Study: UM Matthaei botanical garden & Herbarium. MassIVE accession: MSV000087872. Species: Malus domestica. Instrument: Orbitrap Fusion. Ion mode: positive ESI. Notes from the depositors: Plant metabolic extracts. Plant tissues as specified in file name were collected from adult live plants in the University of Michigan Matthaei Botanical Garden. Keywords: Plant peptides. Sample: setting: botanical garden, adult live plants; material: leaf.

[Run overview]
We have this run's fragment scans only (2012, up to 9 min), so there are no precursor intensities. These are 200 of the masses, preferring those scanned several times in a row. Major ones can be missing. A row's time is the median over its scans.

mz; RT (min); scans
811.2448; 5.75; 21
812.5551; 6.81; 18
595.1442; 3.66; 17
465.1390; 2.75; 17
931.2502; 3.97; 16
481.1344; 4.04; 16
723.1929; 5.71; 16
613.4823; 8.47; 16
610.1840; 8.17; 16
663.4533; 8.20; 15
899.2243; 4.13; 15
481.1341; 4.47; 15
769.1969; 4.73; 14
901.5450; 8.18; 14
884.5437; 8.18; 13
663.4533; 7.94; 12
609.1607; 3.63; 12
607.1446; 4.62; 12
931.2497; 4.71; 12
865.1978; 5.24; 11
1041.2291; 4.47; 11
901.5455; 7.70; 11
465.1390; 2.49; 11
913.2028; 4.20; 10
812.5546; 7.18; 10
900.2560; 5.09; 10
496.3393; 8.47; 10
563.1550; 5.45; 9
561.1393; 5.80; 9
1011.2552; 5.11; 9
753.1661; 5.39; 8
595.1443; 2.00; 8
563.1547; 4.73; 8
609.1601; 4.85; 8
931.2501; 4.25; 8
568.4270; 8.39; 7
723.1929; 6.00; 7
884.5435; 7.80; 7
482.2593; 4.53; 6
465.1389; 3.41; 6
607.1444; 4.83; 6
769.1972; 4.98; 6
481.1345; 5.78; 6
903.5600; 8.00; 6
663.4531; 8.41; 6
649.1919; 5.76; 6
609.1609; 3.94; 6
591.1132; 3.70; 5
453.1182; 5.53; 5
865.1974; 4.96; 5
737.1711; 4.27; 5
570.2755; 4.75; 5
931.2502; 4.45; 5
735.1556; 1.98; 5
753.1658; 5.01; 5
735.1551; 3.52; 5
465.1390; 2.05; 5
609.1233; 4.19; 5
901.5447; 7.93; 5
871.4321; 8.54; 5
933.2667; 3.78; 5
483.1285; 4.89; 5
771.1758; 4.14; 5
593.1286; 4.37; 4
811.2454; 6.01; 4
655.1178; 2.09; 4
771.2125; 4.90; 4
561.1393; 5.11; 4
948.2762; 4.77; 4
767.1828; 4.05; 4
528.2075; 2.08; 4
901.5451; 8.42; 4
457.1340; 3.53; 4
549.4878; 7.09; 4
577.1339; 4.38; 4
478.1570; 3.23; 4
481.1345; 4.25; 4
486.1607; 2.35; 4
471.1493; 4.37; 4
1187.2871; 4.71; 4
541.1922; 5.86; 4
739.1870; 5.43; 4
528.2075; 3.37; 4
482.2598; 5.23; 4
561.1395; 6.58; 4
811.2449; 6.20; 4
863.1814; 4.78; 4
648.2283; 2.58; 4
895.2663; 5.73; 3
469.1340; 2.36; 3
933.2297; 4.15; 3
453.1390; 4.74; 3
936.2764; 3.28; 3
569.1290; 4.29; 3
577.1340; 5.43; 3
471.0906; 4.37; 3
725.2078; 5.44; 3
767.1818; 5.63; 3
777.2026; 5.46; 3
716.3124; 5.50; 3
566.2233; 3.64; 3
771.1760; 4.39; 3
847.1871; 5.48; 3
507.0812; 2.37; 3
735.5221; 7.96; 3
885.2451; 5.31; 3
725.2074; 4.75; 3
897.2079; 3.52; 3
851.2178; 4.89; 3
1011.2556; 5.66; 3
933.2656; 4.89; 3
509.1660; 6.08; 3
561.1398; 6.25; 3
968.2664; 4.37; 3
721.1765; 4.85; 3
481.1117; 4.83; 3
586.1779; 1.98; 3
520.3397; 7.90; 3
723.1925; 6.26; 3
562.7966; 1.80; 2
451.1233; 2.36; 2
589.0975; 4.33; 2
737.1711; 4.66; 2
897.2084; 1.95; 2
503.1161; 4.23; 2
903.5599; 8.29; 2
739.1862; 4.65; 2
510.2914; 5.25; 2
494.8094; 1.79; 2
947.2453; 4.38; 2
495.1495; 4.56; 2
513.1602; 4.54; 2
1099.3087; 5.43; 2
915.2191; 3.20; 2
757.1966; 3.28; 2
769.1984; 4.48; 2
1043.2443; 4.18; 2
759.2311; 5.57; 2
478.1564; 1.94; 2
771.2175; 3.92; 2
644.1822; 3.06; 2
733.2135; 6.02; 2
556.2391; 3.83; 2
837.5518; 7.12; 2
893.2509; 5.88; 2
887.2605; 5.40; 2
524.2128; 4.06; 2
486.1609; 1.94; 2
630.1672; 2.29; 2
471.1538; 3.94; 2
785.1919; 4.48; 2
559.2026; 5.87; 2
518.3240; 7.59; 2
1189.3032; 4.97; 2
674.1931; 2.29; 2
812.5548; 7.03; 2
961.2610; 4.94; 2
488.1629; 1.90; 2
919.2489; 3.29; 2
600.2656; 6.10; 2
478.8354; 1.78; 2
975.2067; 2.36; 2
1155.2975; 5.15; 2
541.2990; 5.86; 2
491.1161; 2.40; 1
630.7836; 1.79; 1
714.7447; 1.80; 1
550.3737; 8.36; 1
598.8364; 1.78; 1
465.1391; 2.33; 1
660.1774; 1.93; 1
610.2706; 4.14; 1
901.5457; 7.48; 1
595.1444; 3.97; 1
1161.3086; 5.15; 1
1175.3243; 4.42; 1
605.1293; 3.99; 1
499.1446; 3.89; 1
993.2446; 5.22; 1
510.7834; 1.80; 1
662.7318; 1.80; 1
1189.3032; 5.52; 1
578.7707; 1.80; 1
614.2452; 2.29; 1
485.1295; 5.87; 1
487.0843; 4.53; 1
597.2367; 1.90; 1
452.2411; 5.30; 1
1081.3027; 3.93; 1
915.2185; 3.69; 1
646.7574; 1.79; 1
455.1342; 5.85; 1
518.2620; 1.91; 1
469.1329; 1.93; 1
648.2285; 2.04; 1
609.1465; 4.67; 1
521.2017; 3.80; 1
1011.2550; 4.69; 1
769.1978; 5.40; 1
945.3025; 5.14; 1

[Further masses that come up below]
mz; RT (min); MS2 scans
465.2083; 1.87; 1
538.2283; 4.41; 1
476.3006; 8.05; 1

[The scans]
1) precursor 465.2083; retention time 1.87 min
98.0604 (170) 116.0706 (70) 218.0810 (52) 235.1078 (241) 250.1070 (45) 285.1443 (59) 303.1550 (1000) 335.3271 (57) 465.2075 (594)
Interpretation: [M+H]+ of C19H32N2O11; a weak lead is COC1=C(NC(CCC(N)=O)COC2OC(CO)C(O)C(O)C2O)CC(O)(CO)CC1=O or something close to it.
Annotated peaks: 465.2075 = C19H33N2O11+ precursor | 303.1550 = C13H23N2O6+ | 285.1443 = C13H21N2O5+ | 250.1070 = C13H16NO4+ | 235.1078 = C12H15N2O3+ | 218.0810 = C12H12NO3+ | 116.0706 = C5H10NO2+ | 98.0604 = C5H8NO+
Candidates for C19H32N2O11 [M+H]+, with the chance of each: COC1=C(NC(CCC(N)=O)COC2OC(CO)C(O)C(O)C2O)CC(O)(CO)CC1=O (0.38) | COC1=C(NC(CCC(N)=O)COC2C(CO)OC(O)C(O)C2O)CC(O)(CO)CC1=O (0.18) | COC1=C(NC(CO)CCC(N)=O)CC(CO)(OC2C(CO)OC(O)C(O)C2O)CC1=O (0.03) | not listed (0.41)

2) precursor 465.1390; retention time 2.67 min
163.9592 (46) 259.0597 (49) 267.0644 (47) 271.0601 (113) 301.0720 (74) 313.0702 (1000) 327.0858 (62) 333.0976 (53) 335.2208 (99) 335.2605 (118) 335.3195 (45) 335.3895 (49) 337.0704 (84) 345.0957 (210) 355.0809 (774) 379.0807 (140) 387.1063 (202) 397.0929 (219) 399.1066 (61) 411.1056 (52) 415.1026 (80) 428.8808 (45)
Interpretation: Likely formula C22H24O11 ([M+H]+, ion C22H25O11+).
Annotated peaks: 415.1026 = C21H19O9+ | 399.1066 = C21H19O8+ | 397.0929 = C21H17O8+ | 387.1063 = C20H19O8+ | 379.0807 = C21H15O7+ | 355.0809 = C19H15O7+ | 345.0957 = C18H17O7+ | 337.0704 = C19H13O6+ | 333.0976 = C17H17O7+ | 327.0858 = C18H15O6+ | 313.0702 = C17H13O6+ | 301.0720 = C16H13O6+ | 271.0601 = C15H11O5+ | 267.0644 = C16H11O4+ | 259.0597 = C14H11O5+

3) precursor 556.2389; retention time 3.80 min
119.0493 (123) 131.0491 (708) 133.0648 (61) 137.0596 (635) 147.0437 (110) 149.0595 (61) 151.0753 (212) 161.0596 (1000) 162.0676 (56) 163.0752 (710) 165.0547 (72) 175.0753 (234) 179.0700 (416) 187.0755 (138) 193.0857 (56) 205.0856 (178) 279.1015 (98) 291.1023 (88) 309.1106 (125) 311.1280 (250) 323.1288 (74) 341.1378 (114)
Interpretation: [M+NH4]+ of C26H34O12; a weak lead is COc1cc(C(OC2OC(CO)C(O)C(O)C2O)C(CO)Oc2ccc(C=CCO)cc2OC)ccc1O or something close to it.
Annotated peaks: 291.1023 = C19H15O3+ | 279.1015 = C18H15O3+ | 205.0856 = C12H13O3+ | 193.0857 = C11H13O3+ | 187.0755 = C12H11O2+ | 179.0700 = C10H11O3+ | 175.0753 = C11H11O2+ | 165.0547 = C9H9O3+ | 163.0752 = C10H11O2+ | 161.0596 = C10H9O2+ | 151.0753 = C9H11O2+ | 149.0595 = C9H9O2+ | 147.0437 = C9H7O2+ | 137.0596 = C8H9O2+ | 133.0648 = C9H9O+ | 131.0491 = C9H7O+ | 119.0493 = C8H7O+

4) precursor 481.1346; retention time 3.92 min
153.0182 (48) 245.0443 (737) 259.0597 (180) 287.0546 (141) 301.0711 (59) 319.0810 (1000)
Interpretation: Likely formula C22H24O12 ([M+H]+, ion C22H25O12+).
Annotated peaks: 319.0810 = C16H15O7+ | 301.0711 = C16H13O6+ | 287.0546 = C15H11O6+ | 259.0597 = C14H11O5+ | 245.0443 = C13H9O5+ | 153.0182 = C7H5O4+

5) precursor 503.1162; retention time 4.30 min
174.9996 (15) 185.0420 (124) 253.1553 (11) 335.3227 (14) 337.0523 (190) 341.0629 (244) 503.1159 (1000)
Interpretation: [M+Na]+ of C22H24O12; a weak lead is COc1c(O)cc(C2CC(=O)c3c(O)cc(OC4OC(CO)C(O)C(O)C4O)cc3O2)cc1O or something close to it. Likely class: Flavonoids.
Annotated peaks: 503.1159 = C22H24NaO12+ precursor | 341.0629 = C16H14NaO7+ | 337.0523 = C13H14NaO9+ | 185.0420 = C6H10NaO5+ | 174.9996 = C7H4NaO4+

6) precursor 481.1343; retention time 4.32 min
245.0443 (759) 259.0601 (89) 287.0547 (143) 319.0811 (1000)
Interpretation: Likely formula C22H24O12 ([M+H]+, ion C22H25O12+).
Annotated peaks: 319.0811 = C16H15O7+ | 287.0547 = C15H11O6+ | 259.0601 = C14H11O5+ | 245.0443 = C13H9O5+

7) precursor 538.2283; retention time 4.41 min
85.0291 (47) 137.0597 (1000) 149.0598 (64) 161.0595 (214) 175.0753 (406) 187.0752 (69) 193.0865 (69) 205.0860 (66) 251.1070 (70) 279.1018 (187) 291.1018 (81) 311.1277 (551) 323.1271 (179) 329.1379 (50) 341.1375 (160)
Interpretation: [M+NH4]+ of C26H32O11. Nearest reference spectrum Dehydrodiconiferyl alcohol 4-O-beta-D-glucopyranoside, COc1cc(C2Oc3c(OC)cc(C=CCO)cc3C2CO)ccc1OC1OC(CO)C(O)C(O)C1O; the fit is partial, so an isomer is as likely. Class: Phenylpropanoids and polyketides / 2-arylbenzofuran flavonoids.
Annotated peaks: 341.1375 = C20H21O5+ | 329.1379 = C19H21O5+ | 311.1277 = C19H19O4+ | 291.1018 = C19H15O3+ | 279.1018 = C18H15O3+ | 251.1070 = C17H15O2+ | 205.0860 = C12H13O3+ | 193.0865 = C11H13O3+ | 187.0752 = C12H11O2+ | 175.0753 = C11H11O2+ | 161.0595 = C10H9O2+ | 149.0598 = C9H9O2+ | 137.0597 = C8H9O2+ | 85.0291 = C4H5O2+

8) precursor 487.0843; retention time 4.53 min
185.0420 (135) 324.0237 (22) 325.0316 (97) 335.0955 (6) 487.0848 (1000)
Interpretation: [M+Na]+ of C21H20O12; a weak lead is Hyperoside, O=c1c(OC2OC(CO)C(O)C(O)C2O)c(-c2ccc(O)c(O)c2)oc2cc(O)cc(O)c12 or something close to it. Likely class: Flavonoids.
Annotated peaks: 487.0848 = C21H20NaO12+ precursor | 325.0316 = C15H10NaO7+ | 324.0237 = C15H9NaO7+• | 185.0420 = C6H10NaO5+

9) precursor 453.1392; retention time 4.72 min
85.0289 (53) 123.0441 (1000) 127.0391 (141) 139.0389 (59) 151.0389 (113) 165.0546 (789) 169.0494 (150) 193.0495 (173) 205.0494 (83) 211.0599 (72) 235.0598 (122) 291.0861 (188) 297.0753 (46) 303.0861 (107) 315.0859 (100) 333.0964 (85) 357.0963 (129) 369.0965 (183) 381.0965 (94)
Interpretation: [M+H]+ of C21H24O11; probably Aspalathin, O=C(CCc1ccc(O)c(O)c1)c1c(O)cc(O)c(C2OC(CO)C(O)C(O)C2O)c1O or a near isomer.
Annotated peaks: 381.0965 = C21H17O7+ | 369.0965 = C20H17O7+ | 357.0963 = C19H17O7+ | 333.0964 = C17H17O7+ | 315.0859 = C17H15O6+ | 303.0861 = C16H15O6+ | 291.0861 = C15H15O6+ | 235.0598 = C12H11O5+ | 211.0599 = C10H11O5+ | 205.0494 = C11H9O4+ | 193.0495 = C10H9O4+ | 169.0494 = C8H9O4+ | 165.0546 = C9H9O3+ | 151.0389 = C8H7O3+ | 139.0389 = C7H7O3+ | 127.0391 = C6H7O3+ | 123.0441 = C7H7O2+ | 85.0289 = C4H5O2+
Candidates for C21H24O11 [M+H]+, with the chance of each: Aspalathin, O=C(CCc1ccc(O)c(O)c1)c1c(O)cc(O)c(C2OC(CO)C(O)C(O)C2O)c1O (0.22) | not listed (0.78)

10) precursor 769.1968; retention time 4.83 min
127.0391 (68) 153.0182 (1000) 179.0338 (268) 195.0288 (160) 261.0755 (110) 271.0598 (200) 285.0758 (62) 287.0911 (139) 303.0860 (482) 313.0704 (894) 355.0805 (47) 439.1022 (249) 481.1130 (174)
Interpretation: Likely formula C37H36O18 ([M+H]+, ion C37H37O18+).
Annotated peaks: 481.1130 = C25H21O10+ | 439.1022 = C23H19O9+ | 355.0805 = C19H15O7+ | 313.0704 = C17H13O6+ | 303.0860 = C16H15O6+ | 287.0911 = C16H15O5+ | 285.0758 = C16H13O5+ | 271.0598 = C15H11O5+ | 261.0755 = C14H13O5+ | 195.0288 = C9H7O5+ | 179.0338 = C9H7O4+ | 153.0182 = C7H5O4+ | 127.0391 = C6H7O3+

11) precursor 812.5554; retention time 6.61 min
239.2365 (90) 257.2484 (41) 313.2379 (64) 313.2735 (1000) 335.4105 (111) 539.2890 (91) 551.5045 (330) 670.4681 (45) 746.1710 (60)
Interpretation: SQDG 16:0_16:0, C41H78O12S, [M+NH4]+; sulfoquinovosyldiacylglycerol by its class-specific fragments.
Annotated peaks: 551.5045 = C35H67O4+ | 539.2890 = C25H47O10S+ | 313.2735 = C19H37O3+ | 313.2379 = C18H33O4+ | 257.2484 = C16H33O2+ | 239.2365 = C16H31O+

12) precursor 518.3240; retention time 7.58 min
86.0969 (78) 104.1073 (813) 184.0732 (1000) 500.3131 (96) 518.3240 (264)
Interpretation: [M+H]+ of LPC 18:3, C26H48NO7P (rule-based lipid annotation). The chain is known only by its carbons and double bonds.
Annotated peaks: 518.3240 = C26H49NO7P+ precursor | 500.3131 = C26H47NO6P+ | 184.0732 = C5H15NO4P+ | 104.1073 = C5H14NO+ | 86.0969 = C5H12N+

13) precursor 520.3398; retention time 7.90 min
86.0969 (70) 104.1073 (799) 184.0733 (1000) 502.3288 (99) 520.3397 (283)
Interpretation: lysophosphatidylcholine; LPC 18:2; C26H50NO7P; [M+H]+.
Annotated peaks: 520.3397 = C26H51NO7P+ precursor | 502.3288 = C26H49NO6P+ | 184.0733 = C5H15NO4P+ | 104.1073 = C5H14NO+ | 86.0969 = C5H12N+

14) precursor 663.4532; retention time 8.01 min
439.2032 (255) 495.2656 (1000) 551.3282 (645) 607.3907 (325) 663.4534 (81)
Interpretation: Level 2: Tris(2,4-di-tert-butylphenyl)phosphate | C42H63O4P | [M+H]+ | CC(C)(C)c1ccc(OP(=O)(Oc2ccc(C(C)(C)C)cc2C(C)(C)C)Oc2ccc(C(C)(C)C)cc2C(C)(C)C)c(C(C)(C)C)c1. (Organic acids and derivatives > Organic phosphoric acids and derivatives).
Annotated peaks: 663.4534 = C42H64O4P+ precursor | 607.3907 = C38H56O4P+ | 551.3282 = C34H48O4P+ | 495.2656 = C30H40O4P+ | 439.2032 = C26H32O4P+

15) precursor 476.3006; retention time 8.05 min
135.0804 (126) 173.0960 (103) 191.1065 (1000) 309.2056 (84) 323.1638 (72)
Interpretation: [M+NH4]+ of C27H38O6, probably CCCCOCCOCC(O)COc1ccc(C(C)(C)c2ccc(OCC3CO3)cc2)cc1. Likely class: Benzene and substituted derivatives.
Annotated peaks: 309.2056 = C18H29O4+ from *C(C)(C)c1ccc(OCC(O)COCCOCCCC)cc1 | 191.1065 = C12H15O2+ from *C(C)(C)c1ccc(OCC2CO2)cc1 | 173.0960 = C12H13O+ | 135.0804 = C9H11O+
Candidates for C27H38O6 [M+NH4]+, with the chance of each: CCCCOCCOCC(O)COc1ccc(C(C)(C)c2ccc(OCC3CO3)cc2)cc1 (0.78) | not listed (0.22)

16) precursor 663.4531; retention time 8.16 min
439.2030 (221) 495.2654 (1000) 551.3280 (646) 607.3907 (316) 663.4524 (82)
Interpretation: C42H63O4P, seen as [M+H]+. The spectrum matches Tris(2,4-di-tert-butylphenyl)phosphate, c1cc(C(C)(C)C)cc(C(C)(C)C)c1OP(=O)(Oc1ccc(C(C)(C)C)cc1C(C)(C)C)Oc1ccc(C(C)(C)C)cc1C(C)(C)C (MSI level 2). Belongs to Organic acids and derivatives / Organic phosphoric acids and derivatives.
Annotated peaks: 663.4524 = C42H64O4P+ precursor | 607.3907 = C38H56O4P+ | 551.3280 = C34H48O4P+ | 495.2654 = C30H40O4P+ | 439.2030 = C26H32O4P+

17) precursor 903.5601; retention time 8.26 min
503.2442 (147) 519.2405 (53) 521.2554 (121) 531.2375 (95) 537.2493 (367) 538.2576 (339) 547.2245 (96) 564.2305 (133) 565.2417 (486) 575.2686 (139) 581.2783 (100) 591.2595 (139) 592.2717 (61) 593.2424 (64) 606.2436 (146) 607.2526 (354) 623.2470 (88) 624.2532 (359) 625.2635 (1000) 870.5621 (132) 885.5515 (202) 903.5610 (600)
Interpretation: [M+H]+ of C55H74N4O7; a weak lead is C=Cc1c(C)c2cc3nc(c4c5nc(cc6[nH]c(cc1[nH]2)c(C)c6CC)C(C)=C5C(=O)OC4(O)C(=O)OC)C(CCC(=O)OCC=C(C)CCCC(C)CCCC(C)CCCC(C)C)C3C or something close to it. Likely class: Tetrapyrroles and derivatives.
Annotated peaks: 903.5610 = C55H75N4O7+ precursor | 885.5515 = C55H73N4O6+ | 625.2635 = C35H37N4O7+ | 593.2424 = C34H33N4O6+ | 592.2717 = C37H38NO6+ | 591.2595 = C35H35N4O5+ | 581.2783 = C34H37N4O5+ | 575.2686 = C35H35N4O4+ | 547.2245 = C34H31N2O5+ | 537.2493 = C32H33N4O4+

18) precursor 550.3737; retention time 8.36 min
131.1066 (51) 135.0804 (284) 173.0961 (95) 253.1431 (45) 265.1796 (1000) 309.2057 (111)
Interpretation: Tentatively CCCCOCCOCC(O)COc1ccc(C(C)(C)c2ccc(OCC(O)COCCCC)cc2)cc1 (C31H48O7, [M+NH4]+). Likely class: Benzene and substituted derivatives.
Annotated peaks: 309.2057 = C18H29O4+ | 265.1796 = C16H25O3+ | 253.1431 = C14H21O4+ | 173.0961 = C12H13O+ | 135.0804 = C9H11O+ | 131.1066 = C7H15O2+
Candidates for C31H48O7 [M+NH4]+, with the chance of each: CCCCOCCOCC(O)COc1ccc(C(C)(C)c2ccc(OCC(O)COCCCC)cc2)cc1 (0.65) | CC(C)COCCOCC(O)COc1ccc(C(C)(C)c2ccc(OCC(O)COCC(C)C)cc2)cc1 (in silico) (0.03) | not listed (0.32)

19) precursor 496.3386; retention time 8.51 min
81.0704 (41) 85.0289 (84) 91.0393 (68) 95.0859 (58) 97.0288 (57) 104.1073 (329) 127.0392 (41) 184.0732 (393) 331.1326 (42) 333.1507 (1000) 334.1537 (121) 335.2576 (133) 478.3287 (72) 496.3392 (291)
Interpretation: [M+H]+ of LPC 16:0, C24H50NO7P (rule-based lipid annotation).
Annotated peaks: 496.3392 = C24H51NO7P+ precursor | 478.3287 = C24H49NO6P+ | 335.2576 = C21H35O3+ | 184.0732 = C5H15NO4P+ | 127.0392 = C6H7O3+ | 104.1073 = C5H14NO+ | 97.0288 = C5H5O2+ | 95.0859 = C7H11+ | 91.0393 = C3H7O3+ | 85.0289 = C4H5O2+ | 81.0704 = C6H9+

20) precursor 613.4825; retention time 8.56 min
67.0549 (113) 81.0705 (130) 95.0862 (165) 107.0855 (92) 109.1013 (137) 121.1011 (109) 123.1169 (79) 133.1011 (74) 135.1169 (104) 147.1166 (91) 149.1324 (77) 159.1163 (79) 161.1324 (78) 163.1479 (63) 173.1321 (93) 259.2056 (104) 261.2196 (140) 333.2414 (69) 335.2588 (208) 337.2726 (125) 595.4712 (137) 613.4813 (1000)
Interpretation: Likely formula C39H64O5 ([M+H]+, ion C39H65O5+). Likely class: Glycerolipids.
Annotated peaks: 613.4813 = C39H65O5+ precursor | 595.4712 = C39H63O4+ | 337.2726 = C21H37O3+ | 335.2588 = C21H35O3+ | 333.2414 = C21H33O3+ | 259.2056 = C18H27O+ | 173.1321 = C13H17+ | 163.1479 = C12H19+ | 161.1324 = C12H17+ | 159.1163 = C12H15+ | 149.1324 = C11H17+ | 147.1166 = C11H15+ | 135.1169 = C10H15+ | 133.1011 = C10H13+ | 123.1169 = C9H15+ | 121.1011 = C9H13+ | 109.1013 = C8H13+ | 107.0855 = C8H11+ | 95.0862 = C7H11+ | 81.0705 = C6H9+ | 67.0549 = C5H7+

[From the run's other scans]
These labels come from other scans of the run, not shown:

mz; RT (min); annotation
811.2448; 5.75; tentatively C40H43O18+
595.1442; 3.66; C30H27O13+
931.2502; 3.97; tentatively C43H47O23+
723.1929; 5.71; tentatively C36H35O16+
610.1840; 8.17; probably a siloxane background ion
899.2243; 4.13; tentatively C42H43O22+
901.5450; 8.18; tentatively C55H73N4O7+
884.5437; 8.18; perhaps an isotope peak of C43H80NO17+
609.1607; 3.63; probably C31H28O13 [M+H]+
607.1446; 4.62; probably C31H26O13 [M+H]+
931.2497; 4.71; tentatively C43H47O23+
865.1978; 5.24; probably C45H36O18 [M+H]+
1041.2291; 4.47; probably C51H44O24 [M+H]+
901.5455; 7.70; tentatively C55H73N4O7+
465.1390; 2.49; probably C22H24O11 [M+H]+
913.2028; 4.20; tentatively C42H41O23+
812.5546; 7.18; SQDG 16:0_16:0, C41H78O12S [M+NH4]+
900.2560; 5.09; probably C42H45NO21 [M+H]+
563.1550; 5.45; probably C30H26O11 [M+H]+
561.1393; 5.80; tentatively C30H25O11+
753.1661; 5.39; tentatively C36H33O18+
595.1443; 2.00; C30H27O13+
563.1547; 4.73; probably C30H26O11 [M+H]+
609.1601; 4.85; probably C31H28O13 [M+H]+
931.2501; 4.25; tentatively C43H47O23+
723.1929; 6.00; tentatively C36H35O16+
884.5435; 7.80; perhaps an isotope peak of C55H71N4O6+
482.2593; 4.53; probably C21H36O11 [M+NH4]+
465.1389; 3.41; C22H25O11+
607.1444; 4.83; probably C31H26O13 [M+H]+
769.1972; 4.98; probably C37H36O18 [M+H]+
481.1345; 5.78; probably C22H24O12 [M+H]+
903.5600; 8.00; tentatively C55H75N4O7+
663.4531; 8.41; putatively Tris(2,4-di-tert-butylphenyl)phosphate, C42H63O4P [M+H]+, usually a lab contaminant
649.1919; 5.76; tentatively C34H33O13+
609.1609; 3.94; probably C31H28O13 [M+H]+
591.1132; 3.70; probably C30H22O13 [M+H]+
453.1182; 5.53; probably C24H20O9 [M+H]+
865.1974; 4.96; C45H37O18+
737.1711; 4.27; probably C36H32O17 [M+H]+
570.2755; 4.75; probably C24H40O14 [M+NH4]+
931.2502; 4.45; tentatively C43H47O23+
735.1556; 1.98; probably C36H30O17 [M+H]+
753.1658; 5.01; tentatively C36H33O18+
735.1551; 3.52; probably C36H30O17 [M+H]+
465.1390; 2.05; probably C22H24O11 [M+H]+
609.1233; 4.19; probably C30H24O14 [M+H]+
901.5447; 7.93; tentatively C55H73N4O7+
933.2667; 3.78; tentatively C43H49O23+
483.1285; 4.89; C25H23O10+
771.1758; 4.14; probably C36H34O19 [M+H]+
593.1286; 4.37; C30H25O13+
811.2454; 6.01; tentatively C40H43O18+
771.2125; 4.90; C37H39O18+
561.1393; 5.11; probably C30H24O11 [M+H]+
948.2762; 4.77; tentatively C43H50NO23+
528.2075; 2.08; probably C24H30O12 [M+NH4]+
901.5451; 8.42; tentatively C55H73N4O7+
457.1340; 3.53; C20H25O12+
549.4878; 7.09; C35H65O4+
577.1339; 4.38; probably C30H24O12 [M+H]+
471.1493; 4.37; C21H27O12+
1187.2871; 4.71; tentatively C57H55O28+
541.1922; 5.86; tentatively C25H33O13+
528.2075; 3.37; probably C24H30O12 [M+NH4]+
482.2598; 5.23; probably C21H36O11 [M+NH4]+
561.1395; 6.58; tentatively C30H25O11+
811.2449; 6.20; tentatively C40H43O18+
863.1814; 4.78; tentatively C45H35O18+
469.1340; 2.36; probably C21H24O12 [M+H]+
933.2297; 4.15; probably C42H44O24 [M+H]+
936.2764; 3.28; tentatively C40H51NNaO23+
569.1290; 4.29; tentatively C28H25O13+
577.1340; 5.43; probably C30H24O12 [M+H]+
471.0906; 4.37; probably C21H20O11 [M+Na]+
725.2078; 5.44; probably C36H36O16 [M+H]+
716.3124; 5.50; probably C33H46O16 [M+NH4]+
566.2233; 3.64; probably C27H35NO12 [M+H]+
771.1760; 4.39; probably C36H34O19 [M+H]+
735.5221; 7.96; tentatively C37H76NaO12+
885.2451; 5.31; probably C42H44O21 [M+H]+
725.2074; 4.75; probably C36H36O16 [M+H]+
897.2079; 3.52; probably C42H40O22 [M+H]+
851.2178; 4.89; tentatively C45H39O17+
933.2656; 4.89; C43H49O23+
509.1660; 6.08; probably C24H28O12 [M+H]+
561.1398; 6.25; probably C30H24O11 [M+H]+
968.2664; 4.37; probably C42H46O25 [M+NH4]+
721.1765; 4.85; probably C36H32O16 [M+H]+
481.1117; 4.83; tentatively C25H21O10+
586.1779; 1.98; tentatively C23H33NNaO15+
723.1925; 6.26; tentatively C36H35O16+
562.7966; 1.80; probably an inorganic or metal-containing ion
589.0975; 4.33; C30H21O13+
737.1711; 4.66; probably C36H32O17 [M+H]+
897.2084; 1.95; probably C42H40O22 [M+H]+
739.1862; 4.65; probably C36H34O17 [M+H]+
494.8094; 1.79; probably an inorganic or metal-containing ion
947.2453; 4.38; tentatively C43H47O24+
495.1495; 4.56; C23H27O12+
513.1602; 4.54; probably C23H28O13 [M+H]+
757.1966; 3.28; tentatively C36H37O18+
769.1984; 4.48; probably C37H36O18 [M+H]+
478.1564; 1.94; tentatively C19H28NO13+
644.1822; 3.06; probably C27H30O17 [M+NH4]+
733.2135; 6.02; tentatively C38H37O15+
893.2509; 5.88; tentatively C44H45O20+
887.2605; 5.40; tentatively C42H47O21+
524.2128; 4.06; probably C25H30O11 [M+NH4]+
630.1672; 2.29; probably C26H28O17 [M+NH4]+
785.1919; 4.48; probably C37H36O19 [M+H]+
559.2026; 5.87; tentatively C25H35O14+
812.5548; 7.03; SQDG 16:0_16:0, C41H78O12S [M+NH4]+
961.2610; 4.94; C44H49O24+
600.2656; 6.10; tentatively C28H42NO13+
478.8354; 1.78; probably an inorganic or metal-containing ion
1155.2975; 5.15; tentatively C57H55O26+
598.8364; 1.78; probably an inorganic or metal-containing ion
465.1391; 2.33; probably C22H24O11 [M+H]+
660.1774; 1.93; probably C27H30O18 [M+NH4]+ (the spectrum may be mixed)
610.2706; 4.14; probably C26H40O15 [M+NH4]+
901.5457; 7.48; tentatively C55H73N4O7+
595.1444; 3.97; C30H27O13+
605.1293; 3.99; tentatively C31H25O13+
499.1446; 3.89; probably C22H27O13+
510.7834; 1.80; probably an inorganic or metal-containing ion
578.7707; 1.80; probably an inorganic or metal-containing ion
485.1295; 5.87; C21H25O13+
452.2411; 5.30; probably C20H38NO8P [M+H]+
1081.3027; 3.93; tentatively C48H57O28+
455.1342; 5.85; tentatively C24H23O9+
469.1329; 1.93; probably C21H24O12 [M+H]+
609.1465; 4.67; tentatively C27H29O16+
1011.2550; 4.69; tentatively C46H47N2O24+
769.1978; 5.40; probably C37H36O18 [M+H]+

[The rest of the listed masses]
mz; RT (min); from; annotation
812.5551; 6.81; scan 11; SQDG 16:0_16:0, C41H78O12S [M+NH4]+
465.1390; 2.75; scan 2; probably C22H24O11 [M+H]+
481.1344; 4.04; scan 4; probably C22H24O12 [M+H]+
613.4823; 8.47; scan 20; probably C39H64O5 [M+H]+
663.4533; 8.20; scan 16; putatively Tris(2,4-di-tert-butylphenyl)phosphate, C42H63O4P [M+H]+, usually a lab contaminant
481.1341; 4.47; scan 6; probably C22H24O12 [M+H]+
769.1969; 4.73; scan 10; probably C37H36O18 [M+H]+
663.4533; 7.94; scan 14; putatively Tris(2,4-di-tert-butylphenyl)phosphate, C42H63O4P [M+H]+, usually a lab contaminant
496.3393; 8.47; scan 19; LPC 16:0, C24H50NO7P [M+H]+
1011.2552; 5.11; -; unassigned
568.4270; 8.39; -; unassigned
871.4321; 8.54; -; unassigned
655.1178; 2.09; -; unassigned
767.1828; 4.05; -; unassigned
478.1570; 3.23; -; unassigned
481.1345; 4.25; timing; probably [M+H]+ of the molecule that gives 503.1161 (C22H24O12)
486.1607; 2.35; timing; probably [M+NH4]+ of the molecule that gives 469.1340 (C21H24O12)
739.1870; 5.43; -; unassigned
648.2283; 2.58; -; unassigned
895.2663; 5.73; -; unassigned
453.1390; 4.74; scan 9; likely Aspalathin or an isomer, C21H24O11 [M+H]+
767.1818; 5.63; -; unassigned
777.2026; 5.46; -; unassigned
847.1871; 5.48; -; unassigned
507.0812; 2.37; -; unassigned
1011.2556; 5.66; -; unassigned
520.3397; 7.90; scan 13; LPC 18:2, C26H50NO7P [M+H]+
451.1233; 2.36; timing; probably [M+H-H2O]+ of the molecule that gives 469.1340 (C21H24O12)
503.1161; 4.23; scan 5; tentatively COc1c(O)cc(C2CC(=O)c3c(O)cc(OC4OC(CO)C(O)C(O)C4O)cc3O2)cc1O or an isomer, C22H24O12 [M+Na]+
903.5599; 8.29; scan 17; tentatively C=Cc1c(C)c2cc3nc(c4c5nc(cc6[nH]c(cc1[nH]2)c(C)c6CC)C(C)=C5C(=O)OC4(O)C(=O)OC)C(CCC(=O)OCC=C(C)CCCC(C)CCCC(C)CCCC(C)C)C3C or an isomer, C55H74N4O7 [M+H]+
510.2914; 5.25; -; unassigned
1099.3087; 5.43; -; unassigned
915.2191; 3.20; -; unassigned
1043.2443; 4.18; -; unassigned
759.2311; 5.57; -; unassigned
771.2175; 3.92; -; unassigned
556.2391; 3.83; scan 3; tentatively COc1cc(C(OC2OC(CO)C(O)C(O)C2O)C(CO)Oc2ccc(C=CCO)cc2OC)ccc1O or an isomer, C26H34O12 [M+NH4]+
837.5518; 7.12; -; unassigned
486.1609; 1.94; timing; probably [M+NH4]+ of the molecule that gives 469.1329 (C21H24O12)
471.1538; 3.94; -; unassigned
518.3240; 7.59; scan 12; LPC 18:3, C26H48NO7P [M+H]+
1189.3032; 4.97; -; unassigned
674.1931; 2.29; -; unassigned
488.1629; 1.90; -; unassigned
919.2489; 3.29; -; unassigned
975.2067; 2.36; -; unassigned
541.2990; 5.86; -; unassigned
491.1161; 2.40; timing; probably [M+Na]+ of the molecule that gives 469.1340 (C21H24O12)
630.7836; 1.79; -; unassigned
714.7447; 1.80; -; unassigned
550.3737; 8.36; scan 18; tentatively CCCCOCCOCC(O)COc1ccc(C(C)(C)c2ccc(OCC(O)COCCCC)cc2)cc1, C31H48O7 [M+NH4]+, usually a lab contaminant
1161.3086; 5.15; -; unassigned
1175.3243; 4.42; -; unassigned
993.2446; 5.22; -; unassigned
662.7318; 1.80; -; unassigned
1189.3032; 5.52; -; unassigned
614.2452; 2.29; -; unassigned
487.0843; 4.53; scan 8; tentatively Hyperoside or an isomer, C21H20O12 [M+Na]+
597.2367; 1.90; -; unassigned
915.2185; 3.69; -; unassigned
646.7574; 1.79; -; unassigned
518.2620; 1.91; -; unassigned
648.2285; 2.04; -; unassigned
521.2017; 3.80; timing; probably [M+H-H2O]+ of the molecule that gives 556.2391 (C26H34O12)
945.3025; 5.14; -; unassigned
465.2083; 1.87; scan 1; tentatively COC1=C(NC(CCC(N)=O)COC2OC(CO)C(O)C(O)C2O)CC(O)(CO)CC1=O or an isomer, C19H32N2O11 [M+H]+
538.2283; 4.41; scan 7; tentatively Dehydrodiconiferyl alcohol 4-O-beta-D-glucopyranoside or an isomer, C26H32O11 [M+NH4]+
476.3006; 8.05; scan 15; likely CCCCOCCOCC(O)COc1ccc(C(C)(C)c2ccc(OCC3CO3)cc2)cc1, C27H38O6 [M+NH4]+, usually a lab contaminant

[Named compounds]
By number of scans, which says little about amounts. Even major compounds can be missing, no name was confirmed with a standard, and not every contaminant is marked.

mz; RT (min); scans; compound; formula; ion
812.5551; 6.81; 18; SQDG 16:0_16:0; C41H78O12S; [M+NH4]+
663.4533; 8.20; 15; putatively Tris(2,4-di-tert-butylphenyl)phosphate, usually a lab contaminant; C42H63O4P; [M+H]+
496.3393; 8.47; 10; LPC 16:0; C24H50NO7P; [M+H]+
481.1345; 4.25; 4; tentatively COc1c(O)cc(C2CC(=O)c3c(O)cc(OC4OC(CO)C(O)C(O)C4O)cc3O2)cc1O or an isomer; C22H24O12; probably [M+H]+
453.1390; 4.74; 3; likely Aspalathin or an isomer; C21H24O11; [M+H]+
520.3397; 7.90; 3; LPC 18:2; C26H50NO7P; [M+H]+
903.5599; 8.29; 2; tentatively C=Cc1c(C)c2cc3nc(c4c5nc(cc6[nH]c(cc1[nH]2)c(C)c6CC)C(C)=C5C(=O)OC4(O)C(=O)OC)C(CCC(=O)OCC=C(C)CCCC(C)CCCC(C)CCCC(C)C)C3C or an isomer; C55H74N4O7; [M+H]+
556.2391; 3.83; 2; tentatively COc1cc(C(OC2OC(CO)C(O)C(O)C2O)C(CO)Oc2ccc(C=CCO)cc2OC)ccc1O or an isomer; C26H34O12; [M+NH4]+
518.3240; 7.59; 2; LPC 18:3; C26H48NO7P; [M+H]+
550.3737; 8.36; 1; tentatively CCCCOCCOCC(O)COc1ccc(C(C)(C)c2ccc(OCC(O)COCCCC)cc2)cc1, usually a lab contaminant; C31H48O7; [M+NH4]+
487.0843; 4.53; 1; tentatively Hyperoside or an isomer; C21H20O12; [M+Na]+
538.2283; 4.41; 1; tentatively Dehydrodiconiferyl alcohol 4-O-beta-D-glucopyranoside or an isomer; C26H32O11; [M+NH4]+
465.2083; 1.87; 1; tentatively COC1=C(NC(CCC(N)=O)COC2OC(CO)C(O)C(O)C2O)CC(O)(CO)CC1=O or an isomer; C19H32N2O11; [M+H]+
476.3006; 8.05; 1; likely CCCCOCCOCC(O)COc1ccc(C(C)(C)c2ccc(OCC3CO3)cc2)cc1, usually a lab contaminant; C27H38O6; [M+NH4]+